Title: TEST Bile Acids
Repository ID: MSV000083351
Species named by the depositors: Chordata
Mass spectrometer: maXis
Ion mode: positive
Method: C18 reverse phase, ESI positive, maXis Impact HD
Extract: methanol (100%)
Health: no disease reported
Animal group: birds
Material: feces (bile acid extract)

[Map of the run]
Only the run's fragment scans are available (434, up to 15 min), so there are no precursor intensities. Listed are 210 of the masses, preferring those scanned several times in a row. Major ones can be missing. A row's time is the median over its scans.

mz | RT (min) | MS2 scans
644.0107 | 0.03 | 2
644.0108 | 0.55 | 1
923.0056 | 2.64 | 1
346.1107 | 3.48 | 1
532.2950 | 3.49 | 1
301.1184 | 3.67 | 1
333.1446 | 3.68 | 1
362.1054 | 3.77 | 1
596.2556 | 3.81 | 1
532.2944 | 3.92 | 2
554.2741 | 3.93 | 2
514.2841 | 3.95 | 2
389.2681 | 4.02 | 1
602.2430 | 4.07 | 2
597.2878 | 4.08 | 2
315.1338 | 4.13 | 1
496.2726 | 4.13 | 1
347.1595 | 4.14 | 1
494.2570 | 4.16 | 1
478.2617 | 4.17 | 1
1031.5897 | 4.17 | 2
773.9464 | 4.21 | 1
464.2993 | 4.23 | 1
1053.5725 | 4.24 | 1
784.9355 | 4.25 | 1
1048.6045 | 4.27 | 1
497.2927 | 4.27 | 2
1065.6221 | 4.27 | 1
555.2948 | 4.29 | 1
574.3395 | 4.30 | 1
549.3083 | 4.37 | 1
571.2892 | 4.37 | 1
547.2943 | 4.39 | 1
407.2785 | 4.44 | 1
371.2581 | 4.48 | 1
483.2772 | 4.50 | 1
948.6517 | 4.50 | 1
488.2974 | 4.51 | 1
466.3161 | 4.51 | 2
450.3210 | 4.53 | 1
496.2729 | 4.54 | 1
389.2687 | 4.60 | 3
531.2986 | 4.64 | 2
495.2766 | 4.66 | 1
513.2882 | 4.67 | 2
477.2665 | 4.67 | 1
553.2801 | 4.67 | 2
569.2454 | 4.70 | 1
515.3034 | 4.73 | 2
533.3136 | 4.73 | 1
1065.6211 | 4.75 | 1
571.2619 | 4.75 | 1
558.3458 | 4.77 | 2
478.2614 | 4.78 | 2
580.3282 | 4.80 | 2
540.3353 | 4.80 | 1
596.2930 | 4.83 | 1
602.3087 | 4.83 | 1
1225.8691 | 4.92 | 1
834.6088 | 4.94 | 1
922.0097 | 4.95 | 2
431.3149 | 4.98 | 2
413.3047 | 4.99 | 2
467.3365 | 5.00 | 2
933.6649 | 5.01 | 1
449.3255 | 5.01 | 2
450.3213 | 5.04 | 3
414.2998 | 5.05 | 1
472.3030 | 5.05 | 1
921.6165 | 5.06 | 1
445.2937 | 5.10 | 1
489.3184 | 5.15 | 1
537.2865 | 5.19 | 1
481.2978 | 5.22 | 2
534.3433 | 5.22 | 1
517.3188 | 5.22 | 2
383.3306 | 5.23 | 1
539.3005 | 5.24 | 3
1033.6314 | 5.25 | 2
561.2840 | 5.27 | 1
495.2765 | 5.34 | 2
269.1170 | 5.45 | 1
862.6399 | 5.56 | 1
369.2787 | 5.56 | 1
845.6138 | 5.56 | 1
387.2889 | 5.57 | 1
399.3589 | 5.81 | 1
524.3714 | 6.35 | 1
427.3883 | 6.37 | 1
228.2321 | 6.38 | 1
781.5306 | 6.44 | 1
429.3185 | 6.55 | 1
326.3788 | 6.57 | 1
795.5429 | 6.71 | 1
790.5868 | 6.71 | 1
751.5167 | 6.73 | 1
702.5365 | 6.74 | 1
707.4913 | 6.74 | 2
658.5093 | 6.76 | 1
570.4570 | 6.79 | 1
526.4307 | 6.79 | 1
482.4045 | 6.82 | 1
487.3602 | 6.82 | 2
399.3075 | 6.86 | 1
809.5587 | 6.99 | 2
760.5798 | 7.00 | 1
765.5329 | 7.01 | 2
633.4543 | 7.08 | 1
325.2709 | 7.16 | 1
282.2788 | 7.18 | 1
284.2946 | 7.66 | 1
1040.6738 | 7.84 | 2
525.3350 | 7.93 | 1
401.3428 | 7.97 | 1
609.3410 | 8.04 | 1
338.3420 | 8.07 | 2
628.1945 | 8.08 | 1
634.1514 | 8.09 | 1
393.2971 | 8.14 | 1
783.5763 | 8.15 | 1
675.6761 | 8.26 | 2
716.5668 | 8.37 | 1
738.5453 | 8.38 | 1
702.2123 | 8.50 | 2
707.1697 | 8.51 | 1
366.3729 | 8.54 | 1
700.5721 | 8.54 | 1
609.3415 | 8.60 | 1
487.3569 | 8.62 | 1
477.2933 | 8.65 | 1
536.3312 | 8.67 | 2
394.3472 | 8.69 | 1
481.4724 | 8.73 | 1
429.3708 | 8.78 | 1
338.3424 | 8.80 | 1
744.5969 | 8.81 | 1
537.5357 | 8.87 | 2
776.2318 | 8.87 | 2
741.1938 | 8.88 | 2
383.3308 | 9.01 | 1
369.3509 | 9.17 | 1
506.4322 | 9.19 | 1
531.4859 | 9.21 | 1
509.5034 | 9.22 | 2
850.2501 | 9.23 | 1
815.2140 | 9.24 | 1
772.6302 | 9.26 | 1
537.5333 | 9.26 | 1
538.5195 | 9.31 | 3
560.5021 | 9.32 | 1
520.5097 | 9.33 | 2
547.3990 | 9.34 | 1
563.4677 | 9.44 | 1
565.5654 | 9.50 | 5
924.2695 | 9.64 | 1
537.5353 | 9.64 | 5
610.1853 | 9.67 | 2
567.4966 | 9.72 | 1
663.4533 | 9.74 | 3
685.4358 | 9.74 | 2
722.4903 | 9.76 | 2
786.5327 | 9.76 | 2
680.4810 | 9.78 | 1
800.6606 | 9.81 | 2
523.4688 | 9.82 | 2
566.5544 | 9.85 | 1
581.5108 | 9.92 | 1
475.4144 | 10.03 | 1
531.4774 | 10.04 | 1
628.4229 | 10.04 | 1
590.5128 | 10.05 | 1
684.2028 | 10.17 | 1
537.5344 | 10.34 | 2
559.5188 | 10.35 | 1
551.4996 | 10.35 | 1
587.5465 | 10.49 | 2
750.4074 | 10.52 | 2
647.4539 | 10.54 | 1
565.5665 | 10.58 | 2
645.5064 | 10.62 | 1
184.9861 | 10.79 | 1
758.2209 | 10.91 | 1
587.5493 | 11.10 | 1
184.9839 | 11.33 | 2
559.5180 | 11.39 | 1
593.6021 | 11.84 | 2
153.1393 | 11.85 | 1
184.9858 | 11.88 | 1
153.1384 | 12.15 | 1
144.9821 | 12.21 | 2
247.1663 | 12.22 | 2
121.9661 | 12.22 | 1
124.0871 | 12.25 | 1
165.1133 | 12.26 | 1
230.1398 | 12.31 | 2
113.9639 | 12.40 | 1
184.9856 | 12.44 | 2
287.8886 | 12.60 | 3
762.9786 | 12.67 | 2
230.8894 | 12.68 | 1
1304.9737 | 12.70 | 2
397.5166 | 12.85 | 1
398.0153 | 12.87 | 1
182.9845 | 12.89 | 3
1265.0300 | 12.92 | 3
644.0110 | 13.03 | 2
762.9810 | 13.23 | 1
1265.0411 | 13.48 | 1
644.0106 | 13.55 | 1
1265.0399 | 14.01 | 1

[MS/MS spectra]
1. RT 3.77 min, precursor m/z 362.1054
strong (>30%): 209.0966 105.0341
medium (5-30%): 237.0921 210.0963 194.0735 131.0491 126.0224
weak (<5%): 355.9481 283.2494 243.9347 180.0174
Likely 2-[2-(3-benzoylphenyl)propanoylamino]ethanesulfonic acid, CC(C(=O)NCCS(=O)(=O)O)c1cccc(C(=O)c2ccccc2)c1 (C18H19NO5S, [M+H]+). Estimated probability 0.82. Class: Benzene and substituted derivatives.
Structure candidates for C18H19NO5S [M+H]+, most likely first:
- 2-[2-(3-benzoylphenyl)propanoylamino]ethanesulfonic acid, CC(C(=O)NCCS(=O)(=O)O)c1cccc(C(=O)c2ccccc2)c1 (82%)
- none of these (18%)
Assigned peaks:
- 105.0341 C7H5O+ benzoyl
- 126.0224 C2H8NO3S+
- 131.0491 C9H7O+
- 194.0735 C14H10O+•
- 209.0966 C15H13O+ (*C(C)c1cccc(C(=O)c2ccccc2)c1)

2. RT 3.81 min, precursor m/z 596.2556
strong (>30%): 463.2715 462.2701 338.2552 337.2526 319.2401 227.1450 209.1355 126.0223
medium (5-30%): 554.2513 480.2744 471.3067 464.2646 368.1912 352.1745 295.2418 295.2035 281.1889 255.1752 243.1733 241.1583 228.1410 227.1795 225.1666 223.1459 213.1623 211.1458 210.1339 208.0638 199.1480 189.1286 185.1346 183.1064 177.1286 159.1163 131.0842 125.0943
Tentatively 3-Sulfocholyltaurine, CC(CCC(=O)NCCS(=O)(=O)O)C1CCC2C3C(O)CC4CC(OS(=O)(=O)O)CCC4(C)C3CC(O)C12C or a related isomer (C26H45NO10S2, [M+H]+). Estimated probability 0.52.
Structure candidates for C26H45NO10S2 [M+H]+, most likely first:
- 3-Sulfocholyltaurine, CC(CCC(=O)NCCS(=O)(=O)O)C1CCC2C3C(O)CC4CC(OS(=O)(=O)O)CCC4(C)C3CC(O)C12C (40%)
- CC(CCC(=O)NCCS(=O)(=O)O)C1CCC2C3C(OS(=O)(=O)O)CC4CC(O)CCC4(C)C3CC(O)C12C (13%)
- CC(CCC(=O)NCCS(=O)(=O)O)C1CCC2C3C(OS(=O)(=O)O)C(O)C4CC(O)CCC4(C)C3CCC12C (6%)
- none of these (41%)
Assigned peaks:
- 126.0223 C2H8NO3S+
- 159.1163 C12H15+
- 199.1480 C15H19+
- 208.0638 C7H14NO4S+
- 209.1355 C13H21S+
- 210.1339 C8H20NO5+
- 225.1666 C14H25S+
- 227.1795 C17H23+
- 228.1410 C12H22NOS+
- 241.1583 C17H21O+
- 243.1733 C17H23O+
- 281.1889 C20H25O+
- 295.2418 C22H31+
- 337.2526 C24H33O+
- 352.1745 C18H26NO6+
- 464.2646 C25H38NO7+

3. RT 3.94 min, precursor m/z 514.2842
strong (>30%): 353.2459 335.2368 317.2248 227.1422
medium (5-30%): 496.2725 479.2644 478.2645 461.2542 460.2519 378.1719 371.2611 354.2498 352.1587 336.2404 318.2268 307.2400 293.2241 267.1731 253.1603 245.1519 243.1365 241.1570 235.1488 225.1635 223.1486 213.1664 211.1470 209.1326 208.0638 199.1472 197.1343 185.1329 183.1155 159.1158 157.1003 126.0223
Likely 7-oxo-taurodeoxycholate, CC(CCC(=O)NCCS(=O)(=O)O)C1CCC2C3C(=O)CC4CC(O)CCC4(C)C3CC(O)C12C (C26H43NO7S, [M+H]+). Estimated probability 0.70.
Structure candidates for C26H43NO7S [M+H]+, most likely first:
- 7-oxo-taurodeoxycholate, CC(CCC(=O)NCCS(=O)(=O)O)C1CCC2C3C(=O)CC4CC(O)CCC4(C)C3CC(O)C12C (70%)
- none of these (30%)
Assigned peaks:
- 126.0223 C2H8NO3S+
- 157.1003 C12H13+
- 159.1158 C12H15+
- 185.1329 C14H17+
- 199.1472 C15H19+
- 208.0638 C7H14NO4S+ (*C(C)CCC(=O)NCCS(=O)(=O)O)
- 209.1326 C16H17+
- 211.1470 C16H19+
- 213.1664 C13H25S+
- 223.1486 C17H19+
- 225.1635 C17H21+
- 227.1422 C16H19O+
- 235.1488 C18H19+
- 335.2368 C24H31O+
- 352.1587 C18H26NO4S+
- 371.2611 C21H39O3S+
- 460.2519 C26H38NO4S+ (3 H2O lost)
- 496.2725 C26H42NO6S+ (H2O lost)

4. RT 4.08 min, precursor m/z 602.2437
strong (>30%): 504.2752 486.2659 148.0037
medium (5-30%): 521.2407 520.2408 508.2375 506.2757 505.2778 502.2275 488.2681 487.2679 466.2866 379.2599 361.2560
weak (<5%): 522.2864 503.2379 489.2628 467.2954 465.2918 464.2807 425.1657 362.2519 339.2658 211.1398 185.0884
Level 2: C26H45NO9S2 | [M+Na]+ | CC(CCC(=O)NCCS(=O)(=O)O)C1CCC2C3CCC4CC(OS(=O)(=O)O)CCC4(C)C3CC(O)C12C The spectrum does not separate it from CC(CCC(=O)NCCS(=O)(=O)O)C1CCC2C3C(O)CC4CC(OS(=O)(=O)O)CCC4(C)C3CCC12C.
Assigned peaks:
- 339.2658 C22H36NaO+
- 361.2560 C23H37OS+
- 362.2519 C22H36NOS+
- 464.2807 C24H43NNaO4S+
- 486.2659 C22H41NNaO9+
- 504.2752 C26H43NNaO5S+ (H2O4S lost)
- 522.2864 C26H45NNaO6S+ (SO3 lost)

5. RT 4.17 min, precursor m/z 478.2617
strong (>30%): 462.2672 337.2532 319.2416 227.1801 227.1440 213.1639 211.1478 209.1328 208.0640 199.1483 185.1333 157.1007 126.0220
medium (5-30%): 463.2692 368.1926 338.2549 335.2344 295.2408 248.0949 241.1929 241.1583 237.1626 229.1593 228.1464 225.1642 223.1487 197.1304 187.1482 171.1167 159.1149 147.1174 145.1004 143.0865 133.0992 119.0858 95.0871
Tentatively CC(CCC(=O)NCCS(=O)(=O)O)C1CCC2C3C(O)CC4CC(=O)CCC4(C)C3CC(O)C12C or a related isomer (C26H43NO7S, [M+H-2H2O]+). Estimated probability 0.58.
Assigned peaks:
- 119.0858 C9H11+
- 126.0220 C2H8NO3S+
- 145.1004 C11H13+
- 147.1174 C11H15+
- 157.1007 C12H13+
- 171.1167 C13H15+
- 185.1333 C14H17+
- 187.1482 C14H19+
- 199.1483 C15H19+
- 208.0640 C7H14NO4S+
- 209.1328 C16H17+
- 211.1478 C16H19+
- 213.1639 C16H21+
- 223.1487 C17H19+
- 225.1642 C17H21+
- 227.1801 C17H23+
- 229.1593 C16H21O+
- 241.1583 C17H21O+
- 248.0949 C10H18NO4S+
- 295.2408 C22H31+
- 319.2416 C24H31+
- 337.2532 C24H33O+

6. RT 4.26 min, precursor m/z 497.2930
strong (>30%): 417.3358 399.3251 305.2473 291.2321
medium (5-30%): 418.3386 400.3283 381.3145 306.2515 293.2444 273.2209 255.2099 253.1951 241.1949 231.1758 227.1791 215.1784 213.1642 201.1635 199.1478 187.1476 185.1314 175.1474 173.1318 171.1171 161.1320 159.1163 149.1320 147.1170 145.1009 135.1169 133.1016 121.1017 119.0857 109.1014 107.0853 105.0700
Neutral formula C27H48O8S ([M+H-2H2O]+); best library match CARP toxin, SMILES CC(CCCC(CO)COS(=O)(=O)O)C1CCC2C3C(O)CC4CC(O)CCC4(C)C3CC(O)C12C.
Assigned peaks:
- 105.0700 C8H9+
- 107.0853 C8H11+
- 109.1014 C8H13+
- 119.0857 C9H11+
- 121.1017 C9H13+
- 133.1016 C10H13+
- 135.1169 C10H15+
- 145.1009 C11H13+
- 147.1170 C11H15+
- 149.1320 C11H17+
- 159.1163 C12H15+
- 161.1320 C12H17+
- 171.1171 C13H15+
- 173.1318 C13H17+
- 175.1474 C13H19+
- 185.1314 C14H17+
- 187.1476 C14H19+
- 199.1478 C15H19+
- 201.1635 C15H21+
- 213.1642 C16H21+
- 215.1784 C16H23+
- 227.1791 C17H23+
- 241.1949 C18H25+
- 253.1951 C19H25+
- 255.2099 C19H27+
- 273.2209 C19H29O+
- 291.2321 C19H31O2+
- 305.2473 C20H33O2+
- 399.3251 C27H43O2+ (H2O4S lost)
- 417.3358 C27H45O3+ (SO3 lost)

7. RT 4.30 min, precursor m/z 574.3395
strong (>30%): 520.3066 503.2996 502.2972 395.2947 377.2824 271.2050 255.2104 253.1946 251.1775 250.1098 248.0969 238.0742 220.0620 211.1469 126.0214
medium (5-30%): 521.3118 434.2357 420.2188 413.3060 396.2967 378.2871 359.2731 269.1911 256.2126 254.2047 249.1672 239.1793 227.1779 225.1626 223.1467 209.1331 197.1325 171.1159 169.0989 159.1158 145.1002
[M+H]+ of C29H51NO8S; probably CC(CCC(O)C(C)C(=O)NCCS(=O)(=O)O)C1CCC2C3C(O)CC4CC(O)CCC4(C)C3CC(O)C12C or a near isomer. Estimated probability 0.86.
Assigned peaks:
- 126.0214 C2H8NO3S+
- 145.1002 C11H13+
- 159.1158 C12H15+
- 171.1159 C13H15+
- 197.1325 C15H17+
- 209.1331 C16H17+
- 238.0742 C8H16NO5S+
- 239.1793 C18H23+
- 249.1672 C16H25S+
- 250.1098 C10H20NO4S+
- 253.1946 C19H25+
- 255.2104 C19H27+
- 271.2050 C19H27O+
- 359.2731 C27H35+
- 377.2824 C27H37O+
- 395.2947 C27H39O2+
- 413.3060 C27H41O3+
- 502.2972 C29H44NO4S+

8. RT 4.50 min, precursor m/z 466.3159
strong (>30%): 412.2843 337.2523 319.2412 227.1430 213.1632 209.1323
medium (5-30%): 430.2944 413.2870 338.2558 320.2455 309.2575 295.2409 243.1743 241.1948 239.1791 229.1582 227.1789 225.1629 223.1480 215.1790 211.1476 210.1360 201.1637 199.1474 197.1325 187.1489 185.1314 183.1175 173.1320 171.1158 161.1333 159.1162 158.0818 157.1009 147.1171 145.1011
Putatively glycocholic acid (C26H43NO6, [M+H]+): CC(CCC(=O)NCC(=O)O)C1CCC2C3C(O)CC4CC(O)CCC4(C)C3CC(O)C12C.
Assigned peaks:
- 145.1011 C11H13+
- 147.1171 C11H15+
- 157.1009 C12H13+
- 158.0818 C7H12NO3+ (*C(C)CCC(=O)NCC(=O)O)
- 159.1162 C12H15+
- 161.1333 C12H17+
- 171.1158 C13H15+
- 173.1320 C13H17+
- 183.1175 C14H15+
- 185.1314 C14H17+
- 187.1489 C14H19+
- 197.1325 C15H17+
- 199.1474 C15H19+
- 201.1637 C15H21+
- 209.1323 C16H17+
- 211.1476 C16H19+
- 213.1632 C16H21+
- 223.1480 C17H19+
- 225.1629 C17H21+
- 227.1430 C16H19O+
- 227.1789 C17H23+
- 229.1582 C16H21O+
- 239.1791 C18H23+
- 241.1948 C18H25+
- 243.1743 C17H23O+
- 319.2412 C24H31+
- 337.2523 C24H33O+
- 412.2843 C26H38NO3+ (3 H2O lost)

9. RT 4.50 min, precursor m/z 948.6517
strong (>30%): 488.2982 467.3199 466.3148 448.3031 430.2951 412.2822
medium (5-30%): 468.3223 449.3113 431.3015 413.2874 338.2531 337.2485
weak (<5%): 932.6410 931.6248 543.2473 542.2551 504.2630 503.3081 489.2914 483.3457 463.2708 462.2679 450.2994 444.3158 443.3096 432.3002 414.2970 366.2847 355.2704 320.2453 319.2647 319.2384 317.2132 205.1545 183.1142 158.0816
Comes out with scan 8, and together they fit one molecule, C26H43NO6, as [M+H]+ there and [2M+NH4]+ here. Likely glycocholic acid, CC(CCC(=O)NCC(=O)O)C1CCC2C3C(O)CC4CC(O)CCC4(C)C3CC(O)C12C (C26H43NO6, [2M+NH4]+). Another ion of the same compound would help confirm this. Estimated probability 0.83.
Assigned peaks:
- 337.2485 C19H33N2O3+
- 412.2822 C23H40O6+•
- 430.2951 C26H40NO4+
- 431.3015 C23H43O7+
- 449.3113 C23H45O8+
- 466.3148 C26H44NO6+

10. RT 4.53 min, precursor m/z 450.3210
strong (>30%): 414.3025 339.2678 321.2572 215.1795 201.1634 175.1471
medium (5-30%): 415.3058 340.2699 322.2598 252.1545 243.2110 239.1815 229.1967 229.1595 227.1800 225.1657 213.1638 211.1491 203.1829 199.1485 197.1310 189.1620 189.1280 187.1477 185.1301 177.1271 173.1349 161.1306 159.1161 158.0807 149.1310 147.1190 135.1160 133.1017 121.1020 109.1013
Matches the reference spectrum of Glycoursodeoxycholic acid. Formula C26H43NO5, ion [M+H]+, structure CC(CCC(=O)NCC(=O)O)C1CCC2C3C(O)CC4CC(O)CCC4(C)C3CCC12C. Alternative with the same formula: glycodeoxycholic acid (CC(CCC(=O)NCC(=O)O)C1CCC2C3CCC4CC(O)CCC4(C)C3CC(O)C12C).
Assigned peaks:
- 121.1020 C9H13+
- 133.1017 C10H13+
- 135.1160 C10H15+
- 158.0807 C7H12NO3+
- 159.1161 C12H15+
- 175.1471 C13H19+
- 177.1271 C12H17O+
- 187.1477 C14H19+
- 189.1280 C13H17O+
- 199.1485 C15H19+
- 201.1634 C15H21+
- 213.1638 C16H21+
- 215.1795 C16H23+
- 227.1800 C17H23+
- 229.1595 C16H21O+
- 243.2110 C18H27+
- 321.2572 C24H33+
- 339.2678 C24H35O+

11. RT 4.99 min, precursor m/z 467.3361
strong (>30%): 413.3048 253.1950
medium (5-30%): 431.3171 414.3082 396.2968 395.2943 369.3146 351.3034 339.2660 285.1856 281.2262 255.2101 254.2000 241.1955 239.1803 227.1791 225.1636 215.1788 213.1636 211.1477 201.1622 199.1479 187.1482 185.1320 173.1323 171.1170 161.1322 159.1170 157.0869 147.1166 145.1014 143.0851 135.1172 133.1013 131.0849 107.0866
[M+H]+, C27H46O6, CC(CCC(O)C(C)C(=O)O)C1CCC2C3C(O)CC4CC(O)CCC4(C)C3CC(O)C12C, Varanic acid [level 2] Isomers are not excluded.
Assigned peaks:
- 131.0849 C10H11+
- 133.1013 C10H13+
- 135.1172 C10H15+
- 143.0851 C11H11+
- 145.1014 C11H13+
- 147.1166 C11H15+
- 159.1170 C12H15+
- 161.1322 C12H17+
- 171.1170 C13H15+
- 173.1323 C13H17+
- 185.1320 C14H17+
- 187.1482 C14H19+
- 199.1479 C15H19+
- 211.1477 C16H19+
- 213.1636 C16H21+
- 215.1788 C16H23+
- 225.1636 C17H21+
- 227.1791 C17H23+
- 239.1803 C18H23+
- 241.1955 C18H25+
- 253.1950 C19H25+
- 255.2101 C19H27+
- 351.3034 C26H39+
- 369.3146 C26H41O+
- 395.2943 C27H39O2+
- 413.3048 C27H41O3+ (3 H2O lost)

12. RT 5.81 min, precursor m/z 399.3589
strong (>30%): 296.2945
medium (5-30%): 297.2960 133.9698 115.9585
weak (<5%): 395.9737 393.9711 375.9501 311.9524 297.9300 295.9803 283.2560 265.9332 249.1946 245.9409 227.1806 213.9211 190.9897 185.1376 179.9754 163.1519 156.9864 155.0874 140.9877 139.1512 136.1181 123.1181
[M+H]+ of C23H46N2O3; probably pendecamaine, CCCCCCCCCCCCCCCC(=O)NCCC[N+](C)(C)CC(=O)[O-] or a near isomer. A better scan would help confirm this. Estimated probability 0.74.
Assigned peaks:
- 296.2945 C19H38NO+

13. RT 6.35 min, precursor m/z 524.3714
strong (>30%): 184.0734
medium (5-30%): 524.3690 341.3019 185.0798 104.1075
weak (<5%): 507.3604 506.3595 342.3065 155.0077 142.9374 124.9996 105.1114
Fragments are those of a lysophosphatidylcholine. Mass fits LPC 18:0, C26H54NO7P, as [M+H]+. The spectrum gives chain length, not branching or attachment site.
Assigned peaks:
- 104.1075 C5H14NO+
- 124.9996 C2H6O4P+
- 184.0734 C5H15NO4P+
- 524.3690 C26H55NO7P+ (precursor)

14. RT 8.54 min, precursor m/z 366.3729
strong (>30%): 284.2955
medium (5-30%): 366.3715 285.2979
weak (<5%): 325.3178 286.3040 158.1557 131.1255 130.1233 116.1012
Tentatively N-cyclohexyloctadecanamide, CCCCCCCCCCCCCCCCCC(=O)NC1CCCCC1 or a related isomer (C24H47NO, [M+H]+). Estimated probability 0.66.
Assigned peaks:
- 284.2955 C18H38NO+ (C6H10 lost)
- 366.3715 C24H48NO+ (precursor)

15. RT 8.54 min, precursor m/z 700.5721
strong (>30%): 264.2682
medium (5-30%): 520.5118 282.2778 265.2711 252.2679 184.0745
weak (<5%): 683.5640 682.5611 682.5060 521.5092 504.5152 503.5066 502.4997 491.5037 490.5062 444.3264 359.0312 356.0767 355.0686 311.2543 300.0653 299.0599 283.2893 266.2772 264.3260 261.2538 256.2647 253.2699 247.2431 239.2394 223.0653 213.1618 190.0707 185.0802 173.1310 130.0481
HexCer 18:1;O2/16:0, C40H77NO8, [M+H]+; hexosylceramide by its class-specific fragments.
Assigned peaks:
- 252.2679 C17H34N+
- 264.2682 C18H34N+

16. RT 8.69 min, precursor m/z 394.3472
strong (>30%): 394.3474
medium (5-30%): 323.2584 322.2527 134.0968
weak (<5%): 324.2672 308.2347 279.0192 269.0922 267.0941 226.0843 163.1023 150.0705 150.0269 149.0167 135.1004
Likely DODPA, CC(C)(C)CC(C)(C)c1ccc(Nc2ccc(C(C)(C)CC(C)(C)C)cc2)cc1 (C28H43N, [M+H]+). A better scan would help confirm this. Estimated probability 0.72.
Structure candidates for C28H43N [M+H]+, most likely first:
- DODPA, CC(C)(C)CC(C)(C)c1ccc(Nc2ccc(C(C)(C)CC(C)(C)C)cc2)cc1 (72%)
- CCC(C)CC(C)(C)c1ccc(Nc2ccc(C(C)(C)CC(C)(C)C)cc2)cc1 (8%)
- CC(C)CCC(C)(C)c1ccc(Nc2ccc(C(C)(C)CC(C)(C)C)cc2)cc1 (3%)
- none of these (17%)
Assigned peaks:
- 134.0968 C9H12N+
- 322.2527 C23H32N+ (*C(C)(C)c1ccc(Nc2ccc(C(C)(C)CC(C)(C)C)cc2)cc1)
- 394.3474 C28H44N+ (precursor)

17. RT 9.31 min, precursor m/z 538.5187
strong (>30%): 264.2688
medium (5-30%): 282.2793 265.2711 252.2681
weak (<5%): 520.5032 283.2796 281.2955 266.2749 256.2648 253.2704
Lipid: Cer 18:1;O2/16:0 (C34H67NO3, [M+H]+).
Assigned peaks:
- 252.2681 C17H34N+
- 264.2688 C18H34N+
- 282.2793 C18H36NO+

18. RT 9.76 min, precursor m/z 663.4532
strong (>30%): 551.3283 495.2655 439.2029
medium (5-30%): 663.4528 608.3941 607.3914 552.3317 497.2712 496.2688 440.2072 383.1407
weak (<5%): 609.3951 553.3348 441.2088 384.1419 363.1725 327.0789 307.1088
[M+H]+, C42H63O4P, CC(C)(C)c1ccc(OP(=O)(Oc2ccc(C(C)(C)C)cc2C(C)(C)C)Oc2ccc(C(C)(C)C)cc2C(C)(C)C)c(C(C)(C)C)c1, Tris(2,4-di-tert-butylphenyl)phosphate [level 2].
Assigned peaks:
- 327.0789 C18H16O4P+
- 383.1407 C22H24O4P+
- 439.2029 C26H32O4P+
- 495.2655 C30H40O4P+
- 551.3283 C34H48O4P+
- 607.3914 C38H56O4P+ (C4H8 lost)
- 663.4528 C42H64O4P+ (precursor)

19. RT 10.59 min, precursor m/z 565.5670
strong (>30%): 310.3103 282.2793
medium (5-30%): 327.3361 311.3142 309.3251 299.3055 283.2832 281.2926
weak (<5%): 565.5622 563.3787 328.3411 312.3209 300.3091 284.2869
[M+H]+ of C36H72N2O2; probably N-[2-(hexadecanoylamino)ethyl]octadecanamide, CCCCCCCCCCCCCCCCCC(=O)NCCNC(=O)CCCCCCCCCCCCCCC or a near isomer. Estimated probability 0.73.
Assigned peaks:
- 282.2793 C18H36NO+
- 299.3055 C18H39N2O+
- 309.3251 C20H41N2+
- 310.3103 C20H40NO+
- 327.3361 C20H43N2O+
- 565.5622 C36H73N2O2+ (precursor)

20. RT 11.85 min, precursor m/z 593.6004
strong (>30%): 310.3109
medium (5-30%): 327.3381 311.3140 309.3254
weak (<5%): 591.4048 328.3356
[M+H]+ of C38H76N2O2; probably CCCCCCCCCCCCCCCCCC(=O)NCCNC(=O)CCCCCCCCCCCCCCCCC or a near isomer. Estimated probability 0.75.
Assigned peaks:
- 309.3254 C20H41N2+
- 310.3109 C20H40NO+

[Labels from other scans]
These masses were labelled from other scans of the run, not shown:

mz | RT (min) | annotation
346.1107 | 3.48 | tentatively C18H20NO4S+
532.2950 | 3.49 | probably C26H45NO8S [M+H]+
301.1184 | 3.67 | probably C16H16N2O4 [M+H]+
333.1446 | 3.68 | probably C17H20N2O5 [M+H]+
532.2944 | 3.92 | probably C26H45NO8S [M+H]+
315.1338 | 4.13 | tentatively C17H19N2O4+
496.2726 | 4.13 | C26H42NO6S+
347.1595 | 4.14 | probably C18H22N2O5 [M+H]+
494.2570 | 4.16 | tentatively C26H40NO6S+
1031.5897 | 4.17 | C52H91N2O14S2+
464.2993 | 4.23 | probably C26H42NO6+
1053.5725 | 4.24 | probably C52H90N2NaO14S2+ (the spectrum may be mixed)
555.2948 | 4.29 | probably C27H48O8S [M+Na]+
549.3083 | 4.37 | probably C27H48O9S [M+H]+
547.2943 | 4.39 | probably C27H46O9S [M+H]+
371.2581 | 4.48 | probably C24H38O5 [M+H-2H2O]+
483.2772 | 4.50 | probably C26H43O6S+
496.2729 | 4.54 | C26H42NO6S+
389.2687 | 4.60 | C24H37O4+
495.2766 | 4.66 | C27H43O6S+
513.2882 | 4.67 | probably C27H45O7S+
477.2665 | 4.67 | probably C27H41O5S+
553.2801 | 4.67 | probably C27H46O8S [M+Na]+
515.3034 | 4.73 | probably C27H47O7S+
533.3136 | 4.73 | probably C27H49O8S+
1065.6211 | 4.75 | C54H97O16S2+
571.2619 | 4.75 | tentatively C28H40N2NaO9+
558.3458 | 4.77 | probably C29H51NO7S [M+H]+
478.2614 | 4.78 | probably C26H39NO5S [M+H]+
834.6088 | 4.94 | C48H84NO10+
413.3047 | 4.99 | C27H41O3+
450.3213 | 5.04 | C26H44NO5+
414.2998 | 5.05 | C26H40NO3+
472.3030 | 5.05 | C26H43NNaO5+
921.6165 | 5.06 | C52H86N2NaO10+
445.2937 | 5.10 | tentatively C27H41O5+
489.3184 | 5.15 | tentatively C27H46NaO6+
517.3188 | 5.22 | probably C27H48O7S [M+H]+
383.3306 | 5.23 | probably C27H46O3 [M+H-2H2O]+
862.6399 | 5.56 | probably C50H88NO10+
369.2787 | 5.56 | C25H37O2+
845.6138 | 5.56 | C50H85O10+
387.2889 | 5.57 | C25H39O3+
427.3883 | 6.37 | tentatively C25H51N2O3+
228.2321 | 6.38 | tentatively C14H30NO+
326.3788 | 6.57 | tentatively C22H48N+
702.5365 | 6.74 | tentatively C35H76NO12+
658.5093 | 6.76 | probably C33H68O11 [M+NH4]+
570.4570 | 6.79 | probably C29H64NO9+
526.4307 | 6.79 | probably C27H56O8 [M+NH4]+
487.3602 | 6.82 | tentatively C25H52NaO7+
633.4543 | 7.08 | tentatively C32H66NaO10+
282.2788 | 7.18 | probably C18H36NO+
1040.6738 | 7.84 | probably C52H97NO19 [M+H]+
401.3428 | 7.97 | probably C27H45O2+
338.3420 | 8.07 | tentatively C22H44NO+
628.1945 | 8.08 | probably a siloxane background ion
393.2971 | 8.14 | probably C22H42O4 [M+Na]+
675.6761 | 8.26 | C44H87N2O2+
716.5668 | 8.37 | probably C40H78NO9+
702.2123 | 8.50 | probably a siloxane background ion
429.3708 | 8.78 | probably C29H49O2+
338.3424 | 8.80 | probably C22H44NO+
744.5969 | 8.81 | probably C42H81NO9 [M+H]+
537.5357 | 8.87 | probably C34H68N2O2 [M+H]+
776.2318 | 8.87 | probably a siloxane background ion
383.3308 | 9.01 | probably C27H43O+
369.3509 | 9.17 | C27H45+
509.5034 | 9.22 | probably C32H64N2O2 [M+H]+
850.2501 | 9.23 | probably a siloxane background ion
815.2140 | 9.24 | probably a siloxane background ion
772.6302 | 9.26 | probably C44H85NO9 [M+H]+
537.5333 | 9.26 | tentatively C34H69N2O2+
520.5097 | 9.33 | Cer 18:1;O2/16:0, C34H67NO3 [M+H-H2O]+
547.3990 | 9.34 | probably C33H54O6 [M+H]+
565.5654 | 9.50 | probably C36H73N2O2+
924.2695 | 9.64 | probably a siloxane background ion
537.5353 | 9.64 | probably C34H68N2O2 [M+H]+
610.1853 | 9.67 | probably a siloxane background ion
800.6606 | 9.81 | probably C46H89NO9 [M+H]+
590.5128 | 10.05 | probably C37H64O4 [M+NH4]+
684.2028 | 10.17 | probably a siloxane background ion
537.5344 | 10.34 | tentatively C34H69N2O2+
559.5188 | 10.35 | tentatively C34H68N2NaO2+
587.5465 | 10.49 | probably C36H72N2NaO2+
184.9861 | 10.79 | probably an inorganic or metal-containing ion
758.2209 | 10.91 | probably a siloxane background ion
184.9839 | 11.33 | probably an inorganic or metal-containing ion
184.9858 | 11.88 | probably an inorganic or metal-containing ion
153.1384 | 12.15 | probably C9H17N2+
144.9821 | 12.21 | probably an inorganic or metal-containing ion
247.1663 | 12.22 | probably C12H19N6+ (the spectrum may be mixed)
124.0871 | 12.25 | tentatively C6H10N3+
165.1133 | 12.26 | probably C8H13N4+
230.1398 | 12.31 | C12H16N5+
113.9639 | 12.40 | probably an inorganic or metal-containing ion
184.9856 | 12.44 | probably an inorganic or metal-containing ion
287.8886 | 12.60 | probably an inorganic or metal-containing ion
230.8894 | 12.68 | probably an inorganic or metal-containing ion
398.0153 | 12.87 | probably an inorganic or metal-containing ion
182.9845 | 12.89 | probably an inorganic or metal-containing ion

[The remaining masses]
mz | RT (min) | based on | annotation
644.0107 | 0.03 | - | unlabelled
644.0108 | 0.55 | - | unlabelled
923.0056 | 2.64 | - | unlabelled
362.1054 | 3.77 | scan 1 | likely 2-[2-(3-benzoylphenyl)propanoylamino]ethanesulfonic acid, C18H19NO5S [M+H]+
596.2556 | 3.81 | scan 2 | tentatively 3-Sulfocholyltaurine or an isomer, C26H45NO10S2 [M+H]+
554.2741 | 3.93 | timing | probably [M+Na]+ of the molecule that gives 532.2944 (C26H45NO8S)
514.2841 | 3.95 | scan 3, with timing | likely 7-oxo-taurodeoxycholate, C26H43NO7S [M+H]+, though it may just be [M+H-H2O]+ of the molecule that gives 532.2944 (C26H45NO8S)
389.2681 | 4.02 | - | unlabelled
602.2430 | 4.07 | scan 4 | putatively CC(CCC(=O)NCCS(=O)(=O)O)C1CCC2C3CCC4CC(OS(=O)(=O)O)CCC4(C)C3CC(O)C12C or an isomer, C26H45NO9S2 [M+Na]+
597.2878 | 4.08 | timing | probably [M+NH4]+ of the molecule that gives 602.2430 (C26H45NO9S2)
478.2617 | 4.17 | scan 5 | tentatively CC(CCC(=O)NCCS(=O)(=O)O)C1CCC2C3C(O)CC4CC(=O)CCC4(C)C3CC(O)C12C or an isomer, C26H43NO7S [M+H-2H2O]+
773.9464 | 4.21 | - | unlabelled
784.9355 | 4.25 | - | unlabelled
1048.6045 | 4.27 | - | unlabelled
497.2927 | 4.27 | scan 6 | putatively CARP toxin, C27H48O8S [M+H-2H2O]+
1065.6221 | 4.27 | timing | probably [2M+H]+ of the molecule that gives 497.2927 (putatively CARP toxin)
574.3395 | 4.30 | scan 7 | likely CC(CCC(O)C(C)C(=O)NCCS(=O)(=O)O)C1CCC2C3C(O)CC4CC(O)CCC4(C)C3CC(O)C12C or an isomer, C29H51NO8S [M+H]+
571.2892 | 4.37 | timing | probably [M+Na]+ of the molecule that gives 549.3083 (C27H48O9S)
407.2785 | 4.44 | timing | probably [M+H]+ of the molecule that gives 371.2581 (C24H38O5)
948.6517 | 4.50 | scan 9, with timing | probably [2M+NH4]+ of the molecule that gives 466.3161 (putatively glycocholic acid)
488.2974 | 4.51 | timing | probably [M+Na]+ of the molecule that gives 466.3161 (putatively glycocholic acid)
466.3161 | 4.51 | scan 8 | putatively glycocholic acid, C26H43NO6 [M+H]+
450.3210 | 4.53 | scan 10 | putatively Glycoursodeoxycholic acid or an isomer, C26H43NO5 [M+H]+
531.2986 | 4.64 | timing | probably [M+H]+ of the molecule that gives 553.2801 (C27H46O8S)
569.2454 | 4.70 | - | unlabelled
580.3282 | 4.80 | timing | probably [M+Na]+ of the molecule that gives 558.3458 (C29H51NO7S)
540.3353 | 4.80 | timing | probably [M+H-H2O]+ of the molecule that gives 558.3458 (C29H51NO7S)
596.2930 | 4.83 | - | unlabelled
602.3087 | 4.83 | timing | probably [M+2Na-H]+ of the molecule that gives 558.3458 (C29H51NO7S)
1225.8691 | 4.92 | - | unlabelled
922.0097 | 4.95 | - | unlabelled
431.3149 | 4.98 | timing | probably [M+H-2H2O]+ of the molecule that gives 467.3365 (putatively Varanic acid)
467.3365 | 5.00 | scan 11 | putatively Varanic acid, C27H46O6 [M+H]+
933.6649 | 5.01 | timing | probably [2M+H]+ of the molecule that gives 467.3365 (putatively Varanic acid)
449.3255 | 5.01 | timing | probably [M+H-H2O]+ of the molecule that gives 467.3365 (putatively Varanic acid)
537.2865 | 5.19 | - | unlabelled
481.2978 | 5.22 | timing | probably [M+H-2H2O]+ of the molecule that gives 517.3188 (C27H48O7S)
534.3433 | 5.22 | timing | probably [M+NH4]+ of the molecule that gives 517.3188 (C27H48O7S)
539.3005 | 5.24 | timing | probably [M+Na]+ of the molecule that gives 517.3188 (C27H48O7S)
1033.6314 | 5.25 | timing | probably [2M+H]+ of the molecule that gives 517.3188 (C27H48O7S)
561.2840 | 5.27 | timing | probably [M+2Na-H]+ of the molecule that gives 517.3188 (C27H48O7S)
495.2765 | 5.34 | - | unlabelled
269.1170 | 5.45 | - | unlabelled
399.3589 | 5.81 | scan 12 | likely pendecamaine or an isomer, C23H46N2O3 [M+H]+, usually a lab contaminant
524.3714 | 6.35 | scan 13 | LPC 18:0, C26H54NO7P [M+H]+
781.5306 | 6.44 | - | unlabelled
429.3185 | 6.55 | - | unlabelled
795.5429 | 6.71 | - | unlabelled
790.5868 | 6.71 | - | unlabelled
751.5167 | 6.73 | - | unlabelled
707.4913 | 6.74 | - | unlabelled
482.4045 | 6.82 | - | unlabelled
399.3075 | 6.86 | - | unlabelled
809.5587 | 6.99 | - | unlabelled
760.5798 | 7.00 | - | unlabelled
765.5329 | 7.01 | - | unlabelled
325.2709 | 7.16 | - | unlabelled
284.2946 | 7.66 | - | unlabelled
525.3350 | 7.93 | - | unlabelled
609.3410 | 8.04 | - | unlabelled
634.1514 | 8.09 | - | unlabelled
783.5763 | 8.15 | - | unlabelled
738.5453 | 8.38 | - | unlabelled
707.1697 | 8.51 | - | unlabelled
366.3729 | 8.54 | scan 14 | tentatively N-cyclohexyloctadecanamide or an isomer, C24H47NO [M+H]+, usually a lab contaminant
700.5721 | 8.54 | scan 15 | HexCer 18:1;O2/16:0, C40H77NO8 [M+H]+
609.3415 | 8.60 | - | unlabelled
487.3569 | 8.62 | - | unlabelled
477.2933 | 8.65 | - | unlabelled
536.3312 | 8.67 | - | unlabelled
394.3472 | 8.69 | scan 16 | likely DODPA, C28H43N [M+H]+, usually a lab contaminant
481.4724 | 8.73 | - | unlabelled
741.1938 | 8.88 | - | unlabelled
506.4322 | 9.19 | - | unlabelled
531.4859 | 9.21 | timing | probably [M+Na]+ of the molecule that gives 509.5034 (C32H64N2O2)
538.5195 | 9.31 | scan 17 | Cer 18:1;O2/16:0, C34H67NO3 [M+H]+
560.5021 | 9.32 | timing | probably [M+Na]+ of the molecule that gives 538.5195 (Cer 18:1;O2/16:0)
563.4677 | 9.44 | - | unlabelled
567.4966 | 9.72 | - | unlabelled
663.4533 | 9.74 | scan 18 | putatively Tris(2,4-di-tert-butylphenyl)phosphate, C42H63O4P [M+H]+, usually a lab contaminant
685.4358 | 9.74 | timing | probably [M+Na]+ of the molecule that gives 663.4533 (putatively Tris(2,4-di-tert-butylphenyl)phosphate), usually a lab contaminant
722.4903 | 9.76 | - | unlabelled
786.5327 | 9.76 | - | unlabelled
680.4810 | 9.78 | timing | probably [M+NH4]+ of the molecule that gives 663.4533 (putatively Tris(2,4-di-tert-butylphenyl)phosphate), usually a lab contaminant
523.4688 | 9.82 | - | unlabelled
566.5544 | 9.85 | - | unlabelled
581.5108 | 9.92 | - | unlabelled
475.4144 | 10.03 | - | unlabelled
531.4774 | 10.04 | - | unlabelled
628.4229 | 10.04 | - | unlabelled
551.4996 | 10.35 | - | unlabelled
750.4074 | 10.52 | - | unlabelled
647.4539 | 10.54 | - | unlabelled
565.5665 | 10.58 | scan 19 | likely N-[2-(hexadecanoylamino)ethyl]octadecanamide or an isomer, C36H72N2O2 [M+H]+, usually a lab contaminant
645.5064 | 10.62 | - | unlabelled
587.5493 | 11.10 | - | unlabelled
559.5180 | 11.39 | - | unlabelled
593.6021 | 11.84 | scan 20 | likely CCCCCCCCCCCCCCCCCC(=O)NCCNC(=O)CCCCCCCCCCCCCCCCC or an isomer, C38H76N2O2 [M+H]+, usually a lab contaminant
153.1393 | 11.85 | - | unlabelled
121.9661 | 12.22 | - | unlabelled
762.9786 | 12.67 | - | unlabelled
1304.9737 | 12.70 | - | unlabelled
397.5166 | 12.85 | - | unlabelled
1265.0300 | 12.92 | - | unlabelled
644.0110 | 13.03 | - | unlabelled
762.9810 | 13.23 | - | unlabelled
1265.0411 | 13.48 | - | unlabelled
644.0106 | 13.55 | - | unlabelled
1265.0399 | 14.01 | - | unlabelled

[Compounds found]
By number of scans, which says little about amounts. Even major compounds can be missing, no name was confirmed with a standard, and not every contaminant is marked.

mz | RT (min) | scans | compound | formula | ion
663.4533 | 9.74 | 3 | putatively Tris(2,4-di-tert-butylphenyl)phosphate, usually a lab contaminant | C42H63O4P | [M+H]+
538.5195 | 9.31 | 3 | Cer 18:1;O2/16:0 | C34H67NO3 | [M+H]+
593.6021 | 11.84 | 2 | likely CCCCCCCCCCCCCCCCCC(=O)NCCNC(=O)CCCCCCCCCCCCCCCCC or an isomer, usually a lab contaminant | C38H76N2O2 | [M+H]+
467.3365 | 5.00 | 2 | putatively Varanic acid | C27H46O6 | [M+H]+
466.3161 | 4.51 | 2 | putatively glycocholic acid | C26H43NO6 | [M+H]+
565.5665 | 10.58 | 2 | likely N-[2-(hexadecanoylamino)ethyl]octadecanamide or an isomer, usually a lab contaminant | C36H72N2O2 | [M+H]+
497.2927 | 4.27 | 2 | putatively CARP toxin | C27H48O8S | [M+H-2H2O]+
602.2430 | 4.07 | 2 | putatively CC(CCC(=O)NCCS(=O)(=O)O)C1CCC2C3CCC4CC(OS(=O)(=O)O)CCC4(C)C3CC(O)C12C or an isomer | C26H45NO9S2 | [M+Na]+
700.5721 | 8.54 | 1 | HexCer 18:1;O2/16:0 | C40H77NO8 | [M+H]+
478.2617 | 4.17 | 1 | tentatively CC(CCC(=O)NCCS(=O)(=O)O)C1CCC2C3C(O)CC4CC(=O)CCC4(C)C3CC(O)C12C or an isomer | C26H43NO7S | [M+H-2H2O]+
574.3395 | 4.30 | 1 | likely CC(CCC(O)C(C)C(=O)NCCS(=O)(=O)O)C1CCC2C3C(O)CC4CC(O)CCC4(C)C3CC(O)C12C or an isomer | C29H51NO8S | [M+H]+
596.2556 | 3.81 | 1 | tentatively 3-Sulfocholyltaurine or an isomer | C26H45NO10S2 | [M+H]+
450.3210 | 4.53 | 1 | putatively Glycoursodeoxycholic acid or an isomer | C26H43NO5 | [M+H]+
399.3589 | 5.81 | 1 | likely pendecamaine or an isomer, usually a lab contaminant | C23H46N2O3 | [M+H]+
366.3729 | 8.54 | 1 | tentatively N-cyclohexyloctadecanamide or an isomer, usually a lab contaminant | C24H47NO | [M+H]+
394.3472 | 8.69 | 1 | likely DODPA, usually a lab contaminant | C28H43N | [M+H]+
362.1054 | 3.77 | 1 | likely 2-[2-(3-benzoylphenyl)propanoylamino]ethanesulfonic acid | C18H19NO5S | [M+H]+
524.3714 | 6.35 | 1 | LPC 18:0 | C26H54NO7P | [M+H]+